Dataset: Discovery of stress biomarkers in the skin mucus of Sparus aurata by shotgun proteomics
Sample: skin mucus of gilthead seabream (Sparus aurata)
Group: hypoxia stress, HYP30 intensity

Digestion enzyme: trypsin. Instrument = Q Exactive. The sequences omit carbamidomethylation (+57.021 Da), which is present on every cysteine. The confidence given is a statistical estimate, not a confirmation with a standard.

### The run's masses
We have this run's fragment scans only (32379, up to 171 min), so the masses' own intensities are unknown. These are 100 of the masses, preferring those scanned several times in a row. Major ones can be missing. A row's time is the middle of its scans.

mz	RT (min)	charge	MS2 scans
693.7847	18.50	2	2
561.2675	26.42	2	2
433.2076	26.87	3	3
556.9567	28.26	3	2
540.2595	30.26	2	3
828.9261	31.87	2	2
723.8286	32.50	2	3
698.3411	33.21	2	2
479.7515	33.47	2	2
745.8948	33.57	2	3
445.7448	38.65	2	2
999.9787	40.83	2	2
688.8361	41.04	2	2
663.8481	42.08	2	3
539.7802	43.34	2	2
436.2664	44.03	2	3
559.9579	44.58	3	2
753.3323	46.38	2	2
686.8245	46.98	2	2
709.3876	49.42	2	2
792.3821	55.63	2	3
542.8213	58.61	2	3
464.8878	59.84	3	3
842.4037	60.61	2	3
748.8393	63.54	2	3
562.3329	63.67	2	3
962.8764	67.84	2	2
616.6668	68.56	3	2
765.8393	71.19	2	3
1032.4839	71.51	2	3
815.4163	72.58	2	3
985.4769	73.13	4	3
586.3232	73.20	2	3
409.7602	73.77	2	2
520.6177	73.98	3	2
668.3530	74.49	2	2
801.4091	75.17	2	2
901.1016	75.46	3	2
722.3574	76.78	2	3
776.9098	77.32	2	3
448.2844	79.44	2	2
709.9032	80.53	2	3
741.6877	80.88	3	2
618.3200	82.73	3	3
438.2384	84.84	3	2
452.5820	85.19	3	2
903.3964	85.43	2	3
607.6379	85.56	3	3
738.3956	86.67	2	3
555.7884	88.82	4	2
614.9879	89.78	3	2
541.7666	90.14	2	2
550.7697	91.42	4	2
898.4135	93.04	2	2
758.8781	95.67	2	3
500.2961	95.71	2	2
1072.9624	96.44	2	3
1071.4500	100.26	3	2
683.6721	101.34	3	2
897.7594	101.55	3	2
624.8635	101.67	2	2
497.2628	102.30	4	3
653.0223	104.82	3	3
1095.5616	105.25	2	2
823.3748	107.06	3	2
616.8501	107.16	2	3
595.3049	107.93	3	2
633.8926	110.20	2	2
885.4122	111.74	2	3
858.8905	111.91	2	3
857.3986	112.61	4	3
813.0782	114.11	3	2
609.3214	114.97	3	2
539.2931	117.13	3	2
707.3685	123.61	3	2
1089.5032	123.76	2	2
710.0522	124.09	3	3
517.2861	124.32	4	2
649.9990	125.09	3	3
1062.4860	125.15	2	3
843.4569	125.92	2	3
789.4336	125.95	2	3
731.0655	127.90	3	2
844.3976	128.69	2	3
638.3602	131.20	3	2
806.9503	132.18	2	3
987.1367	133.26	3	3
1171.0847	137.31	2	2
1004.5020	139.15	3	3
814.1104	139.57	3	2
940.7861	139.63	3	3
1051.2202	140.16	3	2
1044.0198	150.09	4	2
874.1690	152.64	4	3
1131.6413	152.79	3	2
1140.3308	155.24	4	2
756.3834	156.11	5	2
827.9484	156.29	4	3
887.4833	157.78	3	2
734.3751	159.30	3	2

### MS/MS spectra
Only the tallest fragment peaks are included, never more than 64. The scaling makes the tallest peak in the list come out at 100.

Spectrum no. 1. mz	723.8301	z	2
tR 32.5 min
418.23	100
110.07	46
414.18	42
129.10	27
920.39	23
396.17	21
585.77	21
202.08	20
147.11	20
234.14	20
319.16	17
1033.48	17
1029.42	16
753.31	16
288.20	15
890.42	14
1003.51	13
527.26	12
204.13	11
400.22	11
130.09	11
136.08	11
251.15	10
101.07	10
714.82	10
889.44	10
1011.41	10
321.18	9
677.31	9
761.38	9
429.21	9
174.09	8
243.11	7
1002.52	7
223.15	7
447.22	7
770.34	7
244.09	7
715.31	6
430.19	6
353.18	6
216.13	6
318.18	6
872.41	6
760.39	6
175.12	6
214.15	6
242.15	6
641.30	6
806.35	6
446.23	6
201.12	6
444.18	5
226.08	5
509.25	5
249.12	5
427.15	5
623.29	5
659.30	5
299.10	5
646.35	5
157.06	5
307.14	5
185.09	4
Ion assignments: y4 at 418.23; H immonium at 110.07; b3 at 414.18; y1-H2O at 129.10; y9 at 920.39; b3-H2O at 396.17; y11++ at 585.77; y1 at 147.11; y2 at 234.14; y10 at 1033.48; b9 at 1029.42; b6-NH3 at 753.31; b4 at 527.26; y4-H2O at 400.22; y1-NH3 at 130.09; internal-HL at 251.15; prec-H2O++ at 714.82; b9-H2O at 1011.41; y3 at 321.18; y7 at 677.31; internal-HL-CO at 223.15; b6 at 770.34; internal-NE at 244.09; prec-NH3++ at 715.31; y2-H2O at 216.13; b5 at 641.30; y8 at 806.35; internal-NE-H2O at 226.08; b4-H2O at 509.25; a2 at 249.12; b5-H2O at 623.29; internal-PS at 185.09
Best hit: EFHLNESGDPSSK - 0.99

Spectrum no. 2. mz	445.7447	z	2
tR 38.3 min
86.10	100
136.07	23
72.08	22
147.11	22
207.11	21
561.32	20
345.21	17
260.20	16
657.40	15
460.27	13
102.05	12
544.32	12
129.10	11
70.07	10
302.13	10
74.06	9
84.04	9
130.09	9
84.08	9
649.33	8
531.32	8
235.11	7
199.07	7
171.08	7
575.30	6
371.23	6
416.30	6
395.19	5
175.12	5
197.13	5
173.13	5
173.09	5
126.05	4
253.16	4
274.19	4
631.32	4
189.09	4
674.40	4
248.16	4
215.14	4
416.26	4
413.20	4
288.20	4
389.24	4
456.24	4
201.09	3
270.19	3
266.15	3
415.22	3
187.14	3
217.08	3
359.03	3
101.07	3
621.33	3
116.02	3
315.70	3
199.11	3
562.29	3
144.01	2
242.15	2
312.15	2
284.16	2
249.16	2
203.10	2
Ion assignments: L/I immonium at 86.10; y1 at 147.11; y5 at 561.32; y2 at 260.20; y4 at 460.27; a1 at 102.05; y1-H2O at 129.10; internal-TAE at 302.13; T immonium at 74.06; E-H2O immonium at 84.04; y1-NH3 at 130.09; K-NH3 immonium at 84.08; b2-H2O at 199.07; y3-H2O at 371.23; internal-LT-H2O at 197.13; internal-TA at 173.09; a2 at 189.09; y6 at 674.40; internal-LT at 215.14; b4-H2O at 413.20; y3 at 389.24; internal-AE at 201.09; internal-LTAE at 415.22; internal-LT-CO at 187.14; b2 at 217.08; b3-H2O at 312.15
Best hit: ESLTAEIK - 0.99

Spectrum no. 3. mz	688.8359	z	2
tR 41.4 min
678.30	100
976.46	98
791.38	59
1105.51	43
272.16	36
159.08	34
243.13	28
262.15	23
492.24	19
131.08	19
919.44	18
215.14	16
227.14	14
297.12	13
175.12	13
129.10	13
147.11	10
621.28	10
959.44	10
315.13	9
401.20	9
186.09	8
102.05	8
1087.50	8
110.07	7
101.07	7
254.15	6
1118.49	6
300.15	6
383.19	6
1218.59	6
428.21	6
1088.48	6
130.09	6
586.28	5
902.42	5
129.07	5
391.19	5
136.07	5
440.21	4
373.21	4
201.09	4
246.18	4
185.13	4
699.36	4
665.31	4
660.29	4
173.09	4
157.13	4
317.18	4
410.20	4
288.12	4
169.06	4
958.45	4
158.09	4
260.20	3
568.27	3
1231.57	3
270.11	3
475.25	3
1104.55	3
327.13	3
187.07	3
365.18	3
Ion assignments: y6 at 678.30; y9 at 976.46; y7 at 791.38; y10 at 1105.51; b3 at 272.16; b2 at 159.08; internal-LE at 243.13; y2 at 262.15; y4 at 492.24; a2 at 131.08; y8 at 919.44; internal-LE-CO at 215.14; internal-EGQ-H2O at 297.12; y1 at 175.12; y5 at 621.28; y9-NH3 at 959.44; internal-EGQ at 315.13; b4 at 401.20; internal-GQ at 186.09; E immonium at 102.05; y10-H2O at 1087.50; Q immonium at 101.07; b3-H2O at 254.15; internal-LEG at 300.15; b4-H2O at 383.19; y11 at 1218.59; internal-LEGQ at 428.21; y10-NH3 at 1088.48; b6 at 586.28; y8-NH3 at 902.42; y3 at 391.19; b5-H2O at 440.21; a4 at 373.21; internal-AL at 185.13; b7 at 699.36; y6-H2O at 660.29; internal-AL-CO at 157.13; internal-GET at 288.12; internal-EG-H2O at 169.06; y9-H2O at 958.45; y1-NH3 at 158.09; b6-H2O at 568.27; internal-GET-H2O at 270.11; internal-EG at 187.07
Best hit: SALEGQLGETESR - 0.99

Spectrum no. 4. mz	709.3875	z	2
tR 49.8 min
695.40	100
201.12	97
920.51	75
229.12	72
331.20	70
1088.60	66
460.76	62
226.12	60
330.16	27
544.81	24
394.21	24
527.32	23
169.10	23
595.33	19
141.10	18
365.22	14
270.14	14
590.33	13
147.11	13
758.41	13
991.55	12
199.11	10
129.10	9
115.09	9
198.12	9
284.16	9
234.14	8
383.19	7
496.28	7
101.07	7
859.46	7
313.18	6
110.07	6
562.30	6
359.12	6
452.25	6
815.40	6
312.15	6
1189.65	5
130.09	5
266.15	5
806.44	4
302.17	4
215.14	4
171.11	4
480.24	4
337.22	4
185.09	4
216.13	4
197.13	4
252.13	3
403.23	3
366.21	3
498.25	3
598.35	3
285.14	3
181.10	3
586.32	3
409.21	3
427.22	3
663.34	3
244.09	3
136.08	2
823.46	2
Ion assignments: y7 at 695.40; a2 at 201.12; y9 at 920.51; b2 at 229.12; y3 at 331.20; y11 at 1088.60; y9++ at 460.76; internal-PQ at 226.12; b3 at 330.16; y11++ at 544.81; internal-PAPQ at 394.21; y5 at 527.32; internal-PA at 169.10; y12++ at 595.33; internal-PA-CO at 141.10; internal-PAPV at 365.22; internal-TPA at 270.14; internal-PQPAPV at 590.33; y1 at 147.11; y10 at 991.55; internal-TP at 199.11; y1-H2O at 129.10; internal-PQ-CO at 198.12; internal-VPS at 284.16; y2 at 234.14; y10++ at 496.28; Q immonium at 101.07; y3-H2O at 313.18; internal-PAPQPA at 562.30; y9-NH3++ at 452.25; b3-H2O at 312.15; y12 at 1189.65; y1-NH3 at 130.09; internal-PAP at 266.15; y8-NH3 at 806.44; a3 at 302.17; internal-IT at 215.14; internal-TP-CO at 171.11; b5-H2O at 480.24; internal-PS at 185.09; y2-H2O at 216.13; internal-PV at 197.13; internal-TPA-H2O at 252.13; y8-H2O++ at 403.23; b5 at 498.25; y6 at 598.35; internal-TP-H2O at 181.10; y12-H2O++ at 586.32; b4-H2O at 409.21; b4 at 427.22; y8 at 823.46
Best hit: DITPAPQPAPVPSK - 0.99

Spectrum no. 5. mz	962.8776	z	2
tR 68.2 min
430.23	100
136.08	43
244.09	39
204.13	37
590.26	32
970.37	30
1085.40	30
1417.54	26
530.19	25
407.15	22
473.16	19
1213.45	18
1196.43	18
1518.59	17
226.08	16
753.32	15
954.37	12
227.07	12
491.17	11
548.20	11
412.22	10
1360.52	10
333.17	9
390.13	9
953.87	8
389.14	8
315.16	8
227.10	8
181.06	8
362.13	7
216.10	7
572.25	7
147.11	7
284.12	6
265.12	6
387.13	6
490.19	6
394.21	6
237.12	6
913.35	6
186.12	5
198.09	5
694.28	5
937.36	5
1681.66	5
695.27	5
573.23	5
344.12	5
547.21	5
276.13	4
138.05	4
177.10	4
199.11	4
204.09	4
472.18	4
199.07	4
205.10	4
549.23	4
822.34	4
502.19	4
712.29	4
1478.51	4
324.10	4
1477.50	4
Ion assignments: y4 at 430.23; Y immonium at 136.08; b2 at 244.09; y2 at 204.13; y5 at 590.26; y8 at 970.37; y9 at 1085.40; y12 at 1417.54; b3 at 407.15; y10 at 1213.45; y10-NH3 at 1196.43; y13 at 1518.59; b2-H2O at 226.08; y6 at 753.32; prec-NH3++ at 954.37; b2-NH3 at 227.07; b4-NH3 at 491.17; b5-NH3 at 548.20; y4-H2O at 412.22; y11 at 1360.52; y3 at 333.17; b3-NH3 at 390.13; prec-H2O++ at 953.87; b3-H2O at 389.14; y3-H2O at 315.16; internal-PE at 227.10; a2 at 216.10; y5-H2O at 572.25; y1 at 147.11; internal-PEG at 284.12; internal-YT at 265.12; internal-CPE at 387.13; b4-H2O at 490.19; internal-YT-CO at 237.12; y7 at 913.35; y2-H2O at 186.12; b6-H2O at 694.28; b8-H2O at 937.36; y14 at 1681.66; b6-NH3 at 695.27; y5-NH3 at 573.23; b5-H2O at 547.21; internal-FQ at 276.13; internal-GF-CO at 177.10; internal-PE-CO at 199.11; internal-GF at 205.10; b7-H2O at 822.34; b6 at 712.29; b12-H2O M+1 at 1478.51; internal-CY at 324.10; b12-H2O at 1477.50
Best hit: QDYTGFQDGCYCPEGK - 0.99

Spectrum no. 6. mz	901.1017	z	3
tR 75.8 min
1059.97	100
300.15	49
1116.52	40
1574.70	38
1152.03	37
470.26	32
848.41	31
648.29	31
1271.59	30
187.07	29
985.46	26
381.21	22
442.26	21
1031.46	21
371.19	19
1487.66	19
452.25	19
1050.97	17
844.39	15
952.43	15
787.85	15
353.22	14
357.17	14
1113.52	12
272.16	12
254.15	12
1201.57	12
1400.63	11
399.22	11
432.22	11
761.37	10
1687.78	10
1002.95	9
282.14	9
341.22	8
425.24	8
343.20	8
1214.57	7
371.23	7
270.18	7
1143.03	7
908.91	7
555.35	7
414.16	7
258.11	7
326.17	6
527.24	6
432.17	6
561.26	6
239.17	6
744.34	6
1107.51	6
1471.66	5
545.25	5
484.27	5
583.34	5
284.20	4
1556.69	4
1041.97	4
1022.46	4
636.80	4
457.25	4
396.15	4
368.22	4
Ion assignments: y20++ at 1059.97; b3 at 300.15; y21++ at 1116.52; y14 at 1574.70; y22++ at 1152.03; b5 at 470.26; y7 at 848.41; y5 at 648.29; y11 at 1271.59; b2 at 187.07; y8 at 985.46; b4-H2O at 381.21; a5 at 442.26; y19++ at 1031.46; y13 at 1487.66; b5-H2O at 452.25; y20-H2O++ at 1050.97; y15++ at 844.39; y17++ at 952.43; y14++ at 787.85; y9 at 1113.52; a3 at 272.16; y23++ at 1201.57; y12 at 1400.63; b4 at 399.22; y3 at 432.22; y6 at 761.37; y15 at 1687.78; y18++ at 1002.95; b3-H2O at 282.14; internal-GIVA at 341.22; y10 at 1214.57; a4 at 371.23; internal-GIV at 270.18; y22-H2O++ at 1143.03; y16++ at 908.91; a6 at 555.35; internal-EQ at 258.11; y4 at 561.26; y13++ at 744.34; y21-H2O++ at 1107.51; b6 at 583.34; internal-IVA at 284.20; y14-H2O at 1556.69; y19-H2O++ at 1022.46
Best hit: EGIVAIGGTSEISSEGTQHSISEQER - 0.99

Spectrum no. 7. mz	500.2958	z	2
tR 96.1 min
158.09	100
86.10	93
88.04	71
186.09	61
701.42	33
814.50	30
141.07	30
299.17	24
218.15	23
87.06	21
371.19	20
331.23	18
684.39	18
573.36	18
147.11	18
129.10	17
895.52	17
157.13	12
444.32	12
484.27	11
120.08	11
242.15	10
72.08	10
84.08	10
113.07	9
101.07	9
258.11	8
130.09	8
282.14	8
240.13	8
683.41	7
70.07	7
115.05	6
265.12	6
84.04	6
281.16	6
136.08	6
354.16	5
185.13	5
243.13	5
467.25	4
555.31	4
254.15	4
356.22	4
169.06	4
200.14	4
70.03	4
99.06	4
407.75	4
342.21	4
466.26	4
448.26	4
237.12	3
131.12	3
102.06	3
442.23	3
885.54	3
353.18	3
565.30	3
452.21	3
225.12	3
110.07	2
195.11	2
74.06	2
Ion assignments: a2 at 158.09; L/I immonium at 86.10; b2 at 186.09; y6 at 701.42; y7 at 814.50; b3 at 299.17; y2 at 218.15; a1 at 87.06; internal-LQE at 371.19; y3 at 331.23; y6-NH3 at 684.39; y5 at 573.36; y1 at 147.11; y1-H2O at 129.10; internal-AL-CO at 157.13; y4 at 444.32; internal-LQEL at 484.27; internal-LQ at 242.15; K-NH3 immonium at 84.08; Q immonium at 101.07; internal-QE at 258.11; y1-NH3 at 130.09; b3-NH3 at 282.14; y6-H2O at 683.41; E-H2O immonium at 84.04; b3-H2O at 281.16; internal-AL at 185.13; internal-EL at 243.13; internal-ELL at 356.22; b2-NH3 at 169.06; y2-H2O at 200.14; y7++ at 407.75; y6-H2O++ at 342.21; E immonium at 102.06; internal-ALQE at 442.23; y8 at 885.54; internal-LQE-H2O at 353.18; internal-EL-H2O at 225.12
Best hit: NALQELLAK - 0.99

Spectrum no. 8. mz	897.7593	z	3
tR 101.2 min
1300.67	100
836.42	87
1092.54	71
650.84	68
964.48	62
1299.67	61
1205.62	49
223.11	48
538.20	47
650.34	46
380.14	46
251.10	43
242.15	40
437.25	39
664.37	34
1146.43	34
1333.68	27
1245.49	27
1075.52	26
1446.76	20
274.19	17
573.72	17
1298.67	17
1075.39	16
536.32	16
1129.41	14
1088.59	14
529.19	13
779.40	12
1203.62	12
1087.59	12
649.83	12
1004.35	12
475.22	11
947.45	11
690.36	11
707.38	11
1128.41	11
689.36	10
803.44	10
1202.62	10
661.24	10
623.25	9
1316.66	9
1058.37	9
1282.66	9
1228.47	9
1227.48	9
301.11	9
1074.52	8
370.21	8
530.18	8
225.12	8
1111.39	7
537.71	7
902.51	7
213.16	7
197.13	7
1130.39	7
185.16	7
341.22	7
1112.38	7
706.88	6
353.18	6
Ion assignments: y7 at 836.42; y9 at 1092.54; y8 at 964.48; y10 at 1205.62; internal-LQ at 242.15; y3 at 437.25; y5 at 664.37; b13 at 1146.43; y11 at 1333.68; b14 at 1245.49; y9-NH3 at 1075.52; y12 at 1446.76; y2 at 274.19; b12 at 1075.39; y4 at 536.32; b13-NH3 at 1129.41; b6-NH3 at 529.19; y6 at 779.40; b11 at 1004.35; y8-NH3 at 947.45; b13-H2O at 1128.41; b7 at 661.24; y11-NH3 at 1316.66; b12-NH3 at 1058.37; b14-NH3 at 1228.47; b14-H2O at 1227.48; internal-DNA at 301.11; y9-H2O at 1074.52; internal-QLQ at 370.21; internal-VL at 213.16; internal-VL-CO at 185.16; internal-VLQ at 341.22
Best hit: TGSDNADN[Deamidated]GGNAAVLQLQQGDQVYVR - 0.85; else TGSDNADNGGN[Deamidated]AAVLQLQQGDQVYVR - 0.05

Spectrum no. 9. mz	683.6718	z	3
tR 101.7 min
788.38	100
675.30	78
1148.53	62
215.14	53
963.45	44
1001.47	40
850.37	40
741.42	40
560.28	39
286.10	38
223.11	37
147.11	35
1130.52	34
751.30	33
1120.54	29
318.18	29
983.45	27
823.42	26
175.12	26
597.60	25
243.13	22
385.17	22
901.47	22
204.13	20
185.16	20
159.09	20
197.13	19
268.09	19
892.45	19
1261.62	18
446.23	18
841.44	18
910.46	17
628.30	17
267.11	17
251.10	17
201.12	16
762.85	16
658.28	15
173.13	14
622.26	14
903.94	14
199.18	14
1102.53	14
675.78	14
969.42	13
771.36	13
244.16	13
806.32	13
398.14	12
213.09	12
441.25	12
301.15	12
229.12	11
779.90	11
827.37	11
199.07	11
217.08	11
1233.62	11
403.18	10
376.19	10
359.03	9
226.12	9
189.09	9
Ion assignments: y8 at 788.38; y7 at 675.30; b9 at 1148.53; a2 at 215.14; b8 at 1001.47; y6 at 560.28; y1 at 147.11; b9-H2O at 1130.52; a9 at 1120.54; y3 at 318.18; b8-H2O at 983.45; b7-H2O at 823.42; b2 at 243.13; y9 at 901.47; y2 at 204.13; b10 at 1261.62; y5 at 446.23; b7 at 841.44; internal-LD-CO at 201.12; y7-NH3 at 658.28; y16++ at 903.94; y8-NH3 at 771.36; y3-NH3 at 301.15; internal-LD at 229.12; a10 at 1233.62
Best hit: ELLVRDDCFILDNGANGK - 0.99

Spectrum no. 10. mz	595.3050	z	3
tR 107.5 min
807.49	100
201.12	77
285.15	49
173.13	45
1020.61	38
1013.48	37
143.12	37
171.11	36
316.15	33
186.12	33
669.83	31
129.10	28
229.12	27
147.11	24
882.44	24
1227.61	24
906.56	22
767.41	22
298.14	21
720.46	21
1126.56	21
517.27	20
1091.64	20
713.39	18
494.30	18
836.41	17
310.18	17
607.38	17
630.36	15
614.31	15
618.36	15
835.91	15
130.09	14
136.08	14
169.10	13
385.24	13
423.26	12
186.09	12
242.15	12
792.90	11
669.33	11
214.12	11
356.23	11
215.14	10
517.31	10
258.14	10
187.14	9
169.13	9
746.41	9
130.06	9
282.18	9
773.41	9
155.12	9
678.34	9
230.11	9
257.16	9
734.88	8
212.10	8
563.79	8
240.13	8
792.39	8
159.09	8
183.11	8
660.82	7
Ion assignments: b2 at 201.12; a2 at 173.13; y8 at 1013.48; b3 at 316.15; y11-NH3++ at 669.83; y1-H2O at 129.10; y1 at 147.11; y7 at 882.44; y10 at 1227.61; y6 at 767.41; b3-H2O at 298.14; y9 at 1126.56; y4 at 517.27; y14++ M+1 at 836.41; y5 at 630.36; y10++ at 614.31; y14++ at 835.91; y1-NH3 at 130.09; y13++ M+1 at 792.90; y11-H2O++ at 669.33; y2-NH3 at 258.14; y11++ at 678.34; y2-H2O at 257.16; y12++ at 734.88; y9++ at 563.79; y13++ at 792.39; b2-H2O at 183.11
Best hit: LSDIQTLMDHLNQQK - 0.99

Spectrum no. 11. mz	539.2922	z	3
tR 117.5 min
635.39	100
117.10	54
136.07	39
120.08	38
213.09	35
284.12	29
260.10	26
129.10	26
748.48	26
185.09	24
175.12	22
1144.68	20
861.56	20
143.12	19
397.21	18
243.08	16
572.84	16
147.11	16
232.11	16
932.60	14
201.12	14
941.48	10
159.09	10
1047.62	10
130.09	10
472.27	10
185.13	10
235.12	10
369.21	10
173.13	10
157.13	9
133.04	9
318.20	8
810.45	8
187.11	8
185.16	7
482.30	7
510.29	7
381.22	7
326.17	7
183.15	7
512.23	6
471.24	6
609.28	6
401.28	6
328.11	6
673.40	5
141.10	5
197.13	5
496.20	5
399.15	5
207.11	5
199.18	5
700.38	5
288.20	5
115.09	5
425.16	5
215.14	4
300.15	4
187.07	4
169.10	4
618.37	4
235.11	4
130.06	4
Ion assignments: y5 at 635.39; internal-PDA at 284.12; b2 at 260.10; y6 at 748.48; y1 at 175.12; y10 at 1144.68; y7 at 861.56; internal-PDAL at 397.21; y10++ at 572.84; a2 at 232.11; y8 at 932.60; y9 at 1047.62; C(cam) immonium at 133.04; y5++ at 318.20; internal-PDALL at 510.29; internal-PDPDAL at 609.28; y3 at 401.28; internal-DPD at 328.11; internal-PDPDA at 496.20; internal-DPDA at 399.15; y2 at 288.20; internal-PDPD at 425.16; internal-DAL at 300.15; y5-NH3 at 618.37
Best hit: VCPDPDALLPHLIR - 0.99

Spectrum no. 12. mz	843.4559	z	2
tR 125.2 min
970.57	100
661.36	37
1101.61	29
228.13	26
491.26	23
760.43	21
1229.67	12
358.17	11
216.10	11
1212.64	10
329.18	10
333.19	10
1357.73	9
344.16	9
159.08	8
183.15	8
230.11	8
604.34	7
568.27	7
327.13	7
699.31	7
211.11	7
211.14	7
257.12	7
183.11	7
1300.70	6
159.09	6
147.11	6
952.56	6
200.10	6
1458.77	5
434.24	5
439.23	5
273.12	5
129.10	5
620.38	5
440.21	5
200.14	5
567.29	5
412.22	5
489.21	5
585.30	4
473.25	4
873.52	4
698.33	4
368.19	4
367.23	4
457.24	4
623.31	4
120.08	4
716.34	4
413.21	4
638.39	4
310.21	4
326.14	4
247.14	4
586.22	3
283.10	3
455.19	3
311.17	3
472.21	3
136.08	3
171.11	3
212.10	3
Ion assignments: y9 at 970.57; y6 at 661.36; y10 at 1101.61; b2 at 228.13; y4 at 491.26; y7 at 760.43; y11 at 1229.67; internal-TGAQ at 358.17; internal-NT at 216.10; y11-NH3 at 1212.64; b3 at 329.18; y2 at 333.19; y13 at 1357.73; internal-NTGA at 344.16; internal-TG at 159.08; internal-PI-CO at 183.15; internal-TGA at 230.11; y5 at 604.34; b6-NH3 at 568.27; b7-NH3 at 699.31; b2-NH3 at 211.11; internal-PI at 211.14; internal-GAQ at 257.12; y12 at 1300.70; W immonium at 159.09; y1 at 147.11; y9-H2O at 952.56; internal-AQ at 200.10; y14 at 1458.77; y3 at 434.24; b5-H2O at 439.23; internal-NTG at 273.12; y1-H2O at 129.10; b5-NH3 at 440.21; a2 at 200.14; b6-H2O at 567.29; b6 at 585.30; y4-H2O at 473.25; y8 at 873.52; b7-H2O at 698.33; b4-H2O at 368.19; internal-PIVG at 367.23; b5 at 457.24; b7 at 716.34; internal-PIV at 310.21; b3-H2O at 311.17; internal-GL at 171.11; internal-TGA-H2O at 212.10
Best hit: LNTGAQMPIVGLGTWK - 0.99

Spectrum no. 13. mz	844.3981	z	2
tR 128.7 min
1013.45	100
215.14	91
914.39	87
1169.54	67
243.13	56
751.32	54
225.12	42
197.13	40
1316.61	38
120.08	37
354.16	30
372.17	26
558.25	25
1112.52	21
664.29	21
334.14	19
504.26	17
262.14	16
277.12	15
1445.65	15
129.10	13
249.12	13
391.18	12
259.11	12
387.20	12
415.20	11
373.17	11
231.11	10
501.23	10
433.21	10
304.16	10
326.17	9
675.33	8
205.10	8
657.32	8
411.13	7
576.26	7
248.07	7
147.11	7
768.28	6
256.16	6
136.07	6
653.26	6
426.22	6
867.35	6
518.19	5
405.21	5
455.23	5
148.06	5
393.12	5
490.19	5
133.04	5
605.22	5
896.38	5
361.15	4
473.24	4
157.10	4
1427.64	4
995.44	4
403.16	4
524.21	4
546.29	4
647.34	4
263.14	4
Ion assignments: y8 at 1013.45; a2 at 215.14; y7 at 914.39; y10 at 1169.54; b2 at 243.13; y6 at 751.32; b2-H2O at 225.12; y11 at 1316.61; F immonium at 120.08; b3-H2O at 354.16; b3 at 372.17; b5-H2O at 558.25; y9 at 1112.52; y5 at 664.29; internal-EFG at 334.14; y4 at 504.26; y2 at 262.14; internal-EF at 277.12; y12 at 1445.65; y1-H2O at 129.10; internal-EF-CO at 249.12; y3 at 391.18; internal-EF-H2O at 259.11; y3-H2O at 373.17; b4-H2O at 501.23; internal-EFGV at 433.21; internal-FGV at 304.16; b6 at 675.33; internal-FG at 205.10; b6-H2O at 657.32; internal-YSC at 411.13; b5 at 576.26; internal-SC at 248.07; y1 at 147.11; internal-GVV at 256.16; Y immonium at 136.07; internal-CLED at 518.19; internal-YSC-H2O at 393.12; internal-SCLE at 490.19; C(cam) immonium at 133.04; y7-H2O at 896.38; internal-SCL at 361.15; internal-GV at 157.10; y12-H2O at 1427.64; y8-H2O at 995.44; internal-CLE at 403.16; internal-YSCL at 524.21; a6 at 647.34; internal-VY at 263.14
Best hit: ELEFGVVYSCLEDK - 0.99

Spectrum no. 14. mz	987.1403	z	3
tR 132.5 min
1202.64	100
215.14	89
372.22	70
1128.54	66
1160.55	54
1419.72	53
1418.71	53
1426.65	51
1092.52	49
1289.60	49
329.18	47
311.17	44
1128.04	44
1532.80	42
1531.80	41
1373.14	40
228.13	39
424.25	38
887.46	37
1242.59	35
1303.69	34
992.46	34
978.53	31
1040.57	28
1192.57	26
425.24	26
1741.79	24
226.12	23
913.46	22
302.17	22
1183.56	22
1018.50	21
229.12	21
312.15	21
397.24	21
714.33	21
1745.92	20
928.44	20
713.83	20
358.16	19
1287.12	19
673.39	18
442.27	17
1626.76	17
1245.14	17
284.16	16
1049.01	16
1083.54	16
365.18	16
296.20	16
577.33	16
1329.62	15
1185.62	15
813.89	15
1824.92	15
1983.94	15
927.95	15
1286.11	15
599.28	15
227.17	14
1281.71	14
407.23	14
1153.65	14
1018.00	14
Ion assignments: b2 at 215.14; y3-NH3 at 372.22; y20++ M+1 at 1128.54; y10 at 1160.55; y12 at 1426.65; y19++ at 1092.52; y11 at 1289.60; y20++ at 1128.04; y25++ at 1373.14; y7 at 887.46; y17++ at 992.46; y15 at 1741.79; b3 at 302.17; internal-ID at 229.12; y12++ M+1 at 714.33; y16++ M+1 at 928.44; y12++ at 713.83; internal-EID at 358.16; y14 at 1626.76; b3-H2O at 284.16; y18++ at 1049.01; y5 at 577.33; y24++ at 1329.62; y14++ at 813.89; y17 at 1983.94; y16++ at 927.95
Best hit: TLSSSTQASIEIDSLHEGTDFYTSITR - 0.99

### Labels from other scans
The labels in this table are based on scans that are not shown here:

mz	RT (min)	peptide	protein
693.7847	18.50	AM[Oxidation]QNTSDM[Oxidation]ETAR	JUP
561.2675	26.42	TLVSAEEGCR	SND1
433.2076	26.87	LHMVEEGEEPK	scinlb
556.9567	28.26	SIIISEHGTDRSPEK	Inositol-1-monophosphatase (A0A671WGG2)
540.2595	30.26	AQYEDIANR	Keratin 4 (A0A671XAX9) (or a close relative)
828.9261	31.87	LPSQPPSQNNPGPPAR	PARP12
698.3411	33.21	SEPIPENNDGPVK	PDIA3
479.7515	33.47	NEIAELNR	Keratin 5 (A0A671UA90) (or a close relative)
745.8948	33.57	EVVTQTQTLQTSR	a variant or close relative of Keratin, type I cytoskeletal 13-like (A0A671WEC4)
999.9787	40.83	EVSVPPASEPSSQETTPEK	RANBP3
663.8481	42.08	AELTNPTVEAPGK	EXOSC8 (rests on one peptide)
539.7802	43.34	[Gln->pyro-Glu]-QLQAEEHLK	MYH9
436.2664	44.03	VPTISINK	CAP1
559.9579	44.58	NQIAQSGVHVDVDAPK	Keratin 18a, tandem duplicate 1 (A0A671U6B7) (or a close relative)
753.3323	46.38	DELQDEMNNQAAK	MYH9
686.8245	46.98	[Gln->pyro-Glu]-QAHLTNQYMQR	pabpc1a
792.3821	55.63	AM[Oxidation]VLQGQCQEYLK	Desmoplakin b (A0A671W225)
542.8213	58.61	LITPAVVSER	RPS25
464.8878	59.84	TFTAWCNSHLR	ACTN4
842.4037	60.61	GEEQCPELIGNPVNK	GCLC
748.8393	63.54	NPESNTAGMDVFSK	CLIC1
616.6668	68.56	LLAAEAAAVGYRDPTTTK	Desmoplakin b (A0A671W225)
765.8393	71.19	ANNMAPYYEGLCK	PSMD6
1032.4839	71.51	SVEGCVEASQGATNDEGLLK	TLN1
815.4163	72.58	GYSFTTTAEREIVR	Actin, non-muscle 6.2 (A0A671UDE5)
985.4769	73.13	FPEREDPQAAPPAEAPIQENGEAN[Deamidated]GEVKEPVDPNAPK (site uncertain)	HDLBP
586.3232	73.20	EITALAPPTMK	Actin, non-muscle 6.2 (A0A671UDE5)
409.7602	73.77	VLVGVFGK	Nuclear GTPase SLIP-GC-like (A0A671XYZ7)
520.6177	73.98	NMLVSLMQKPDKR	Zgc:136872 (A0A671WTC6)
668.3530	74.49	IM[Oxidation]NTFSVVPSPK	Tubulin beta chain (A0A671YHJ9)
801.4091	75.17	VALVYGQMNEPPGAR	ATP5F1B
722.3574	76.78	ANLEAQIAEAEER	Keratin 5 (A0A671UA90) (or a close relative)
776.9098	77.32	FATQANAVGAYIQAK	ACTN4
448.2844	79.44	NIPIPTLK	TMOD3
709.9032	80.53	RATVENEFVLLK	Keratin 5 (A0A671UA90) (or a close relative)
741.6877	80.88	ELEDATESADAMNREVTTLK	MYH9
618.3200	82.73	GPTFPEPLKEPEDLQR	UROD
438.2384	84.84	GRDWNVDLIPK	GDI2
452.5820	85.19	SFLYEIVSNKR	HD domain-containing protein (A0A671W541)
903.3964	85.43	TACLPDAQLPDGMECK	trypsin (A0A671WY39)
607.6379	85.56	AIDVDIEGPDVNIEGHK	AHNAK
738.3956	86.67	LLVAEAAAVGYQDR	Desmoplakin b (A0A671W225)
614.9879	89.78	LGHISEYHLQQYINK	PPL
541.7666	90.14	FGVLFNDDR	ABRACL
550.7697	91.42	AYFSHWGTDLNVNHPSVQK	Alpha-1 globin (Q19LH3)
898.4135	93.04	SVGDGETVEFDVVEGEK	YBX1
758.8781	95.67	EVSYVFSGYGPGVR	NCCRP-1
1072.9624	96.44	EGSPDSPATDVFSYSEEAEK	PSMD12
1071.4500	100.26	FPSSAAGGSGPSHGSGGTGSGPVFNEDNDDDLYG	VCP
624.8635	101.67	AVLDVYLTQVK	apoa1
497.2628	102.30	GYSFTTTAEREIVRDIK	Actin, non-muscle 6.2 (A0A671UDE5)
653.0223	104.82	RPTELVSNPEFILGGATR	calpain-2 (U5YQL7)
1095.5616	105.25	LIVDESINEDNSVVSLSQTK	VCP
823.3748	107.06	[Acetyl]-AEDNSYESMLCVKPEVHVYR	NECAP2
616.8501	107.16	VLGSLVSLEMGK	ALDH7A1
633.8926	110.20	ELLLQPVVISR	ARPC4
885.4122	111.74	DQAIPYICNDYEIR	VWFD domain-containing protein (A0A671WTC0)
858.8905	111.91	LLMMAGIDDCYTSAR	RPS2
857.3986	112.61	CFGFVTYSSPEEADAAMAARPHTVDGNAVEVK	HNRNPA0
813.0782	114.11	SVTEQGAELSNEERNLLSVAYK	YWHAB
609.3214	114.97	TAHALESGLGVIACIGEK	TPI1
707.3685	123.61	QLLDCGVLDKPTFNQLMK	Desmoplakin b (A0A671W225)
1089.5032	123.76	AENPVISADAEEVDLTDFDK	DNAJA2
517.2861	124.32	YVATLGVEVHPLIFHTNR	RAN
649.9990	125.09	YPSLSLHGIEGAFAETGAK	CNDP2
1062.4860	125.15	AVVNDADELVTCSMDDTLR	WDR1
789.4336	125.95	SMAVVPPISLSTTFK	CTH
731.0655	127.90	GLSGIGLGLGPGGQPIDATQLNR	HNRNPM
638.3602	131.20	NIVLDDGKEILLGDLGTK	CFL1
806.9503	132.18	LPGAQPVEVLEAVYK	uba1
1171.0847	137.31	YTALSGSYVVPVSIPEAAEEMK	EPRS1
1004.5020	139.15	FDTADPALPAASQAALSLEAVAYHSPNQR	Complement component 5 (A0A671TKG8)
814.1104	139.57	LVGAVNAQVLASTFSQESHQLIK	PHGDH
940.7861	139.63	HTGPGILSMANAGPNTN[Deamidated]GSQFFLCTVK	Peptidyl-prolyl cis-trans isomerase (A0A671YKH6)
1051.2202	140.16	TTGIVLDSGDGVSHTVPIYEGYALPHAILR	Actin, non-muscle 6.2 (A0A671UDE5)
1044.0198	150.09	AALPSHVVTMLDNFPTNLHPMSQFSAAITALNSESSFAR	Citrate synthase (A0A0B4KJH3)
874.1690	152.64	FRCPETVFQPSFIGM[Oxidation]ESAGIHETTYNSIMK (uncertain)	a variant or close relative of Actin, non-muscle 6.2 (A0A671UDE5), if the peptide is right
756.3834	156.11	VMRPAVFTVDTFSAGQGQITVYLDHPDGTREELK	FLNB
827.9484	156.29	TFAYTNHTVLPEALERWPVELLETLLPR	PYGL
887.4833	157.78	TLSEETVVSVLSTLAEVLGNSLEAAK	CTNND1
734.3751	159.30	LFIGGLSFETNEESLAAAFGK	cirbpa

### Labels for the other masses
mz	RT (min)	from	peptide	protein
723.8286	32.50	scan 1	EFHLNESGDPSSK	seta
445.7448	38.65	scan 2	ESLTAEIK	Glutathione S-transferase rho (A0A671U158)
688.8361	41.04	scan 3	SALEGQLGETESR	Keratin 97 (A0A671TRP5) (or a close relative)
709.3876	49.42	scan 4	DITPAPQPAPVPSK	cast
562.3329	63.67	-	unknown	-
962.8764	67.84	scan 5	QDYTGFQDGCYCPEGK	Mucin-2-like (A0A671WQB2)
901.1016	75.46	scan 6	EGIVAIGGTSEISSEGTQHSISEQER	Plastin-3 (A0A671WPF7)
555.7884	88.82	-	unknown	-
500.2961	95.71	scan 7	NALQELLAK	RPS25
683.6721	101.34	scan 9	ELLVRDDCFILDNGANGK	CAPG
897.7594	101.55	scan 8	TGSDNADN[Deamidated]GGNAAVLQLQQGDQVYVR (site uncertain)	Complement C1q-like protein 4 (A0A671VX03)
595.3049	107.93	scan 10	LSDIQTLMDHLNQQK	DSP
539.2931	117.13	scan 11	VCPDPDALLPHLIR	Si:ch211-210b2.2 (A0A671TK12)
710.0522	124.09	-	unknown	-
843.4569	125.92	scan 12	LNTGAQMPIVGLGTWK	AKR1B1
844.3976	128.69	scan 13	ELEFGVVYSCLEDK	Inositol-1-monophosphatase (A0A671WGG2)
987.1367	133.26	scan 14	TLSSSTQASIEIDSLHEGTDFYTSITR	a variant or close relative of HSPA8
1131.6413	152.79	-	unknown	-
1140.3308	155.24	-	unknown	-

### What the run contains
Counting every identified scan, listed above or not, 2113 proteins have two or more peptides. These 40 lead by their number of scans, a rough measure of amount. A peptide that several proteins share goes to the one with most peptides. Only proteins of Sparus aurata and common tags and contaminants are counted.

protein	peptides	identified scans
Actin, non-muscle 6.2 (LOC115581364, A0A671UDE5)	60	709
Scinderin like a (scinla, A0A671V0U3)	52	547
Desmoplakin b (LOC115591463, A0A671W225)	222	501
Keratin, type I cytoskeletal 13-like (LOC115575999, A0A671WEC4)	66	347
Keratin 5 (LOC115584555, A0A671UA90)	48	328
Filamin B (FLNB, A0A671XU40)	123	283
Myosin-9 (MYH9, A0A671YF98)	121	269
AHNAK nucleoprotein (AHNAK, A0A671VWS5)	148	229
Periplakin (PPL, A0A671V0I1)	112	227
Glyceraldehyde-3-phosphate dehydrogenase (GAPDHS, A0A671WFH9)	30	227
Heat shock protein 8 (HSPA8, A0A671U983)	54	167
Myosin-9 (MYH9, A0A671YFK1)	83	157
Scinderin like b (scinlb, A0A671XSP4)	41	142
Envoplakin a (evpla, A0A671YGU6)	98	136
Elongation factor 1-alpha (LOC115578801, A0A671YTW0)	27	136
EF-hand domain-containing protein (A0A671W847)	15	117
Actinin alpha 4 (ACTN4, A0A671WKF9)	42	114
Filamin A (flna, A0A671TL89)	78	110
E1 ubiquitin-activating enzyme (uba1, A0A671UQN0)	48	107
VWFD domain-containing protein (A0A671UB16)	39	106
Elongation factor 2 (EEF2, A0A671UK57)	47	98
Bifunctional glutamate/proline--tRNA ligase (EPRS1, A0A671YUF6)	56	95
Tubulin alpha chain (TUBA4A, A0A671Z4W3)	41	94
Junction plakoglobin a (JUP, A0A671TTF4)	41	93
Transitional endoplasmic reticulum ATPase (VCP, A0A671VWG5)	48	92
Inositol-1-monophosphatase (LOC115570187, A0A671WGG2)	22	89
Keratin 4 (LOC115583917, A0A671XAX9)	26	88
Ba1 globin, like (HBE1, A0A671UM87)	13	88
Envoplakin-like (LOC115575925, A0A671U1Y1)	61	87
Envoplakin-like (LOC115575925, A0A671TZM8)	54	87
Calpastatin (cast, A0A671UB59)	39	86
Clathrin heavy chain (cltca, A0A671V0B5)	55	83
Heat shock protein 90, alpha (cytosolic), class B member 1 (HSP90AB1, A0A671UEE4)	39	82
14-3-3 domain-containing protein (ywhaz, A0A671TNW1)	18	82
Keratin 15 (krt94, A0A671TYG0)	27	81
Serotransferrin (Tf, F2YLA1)	29	80
Myosin heavy chain, fast skeletal muscle-like (LOC115575697, A0A671WZI1)	56	79
Tubulin beta chain (A0A671YHJ9)	20	79
Plectin b (LOC115567390, A0A671WSJ2)	65	76
14-3-3 domain-containing protein (ywhaq, A0A671YNB7)	16	76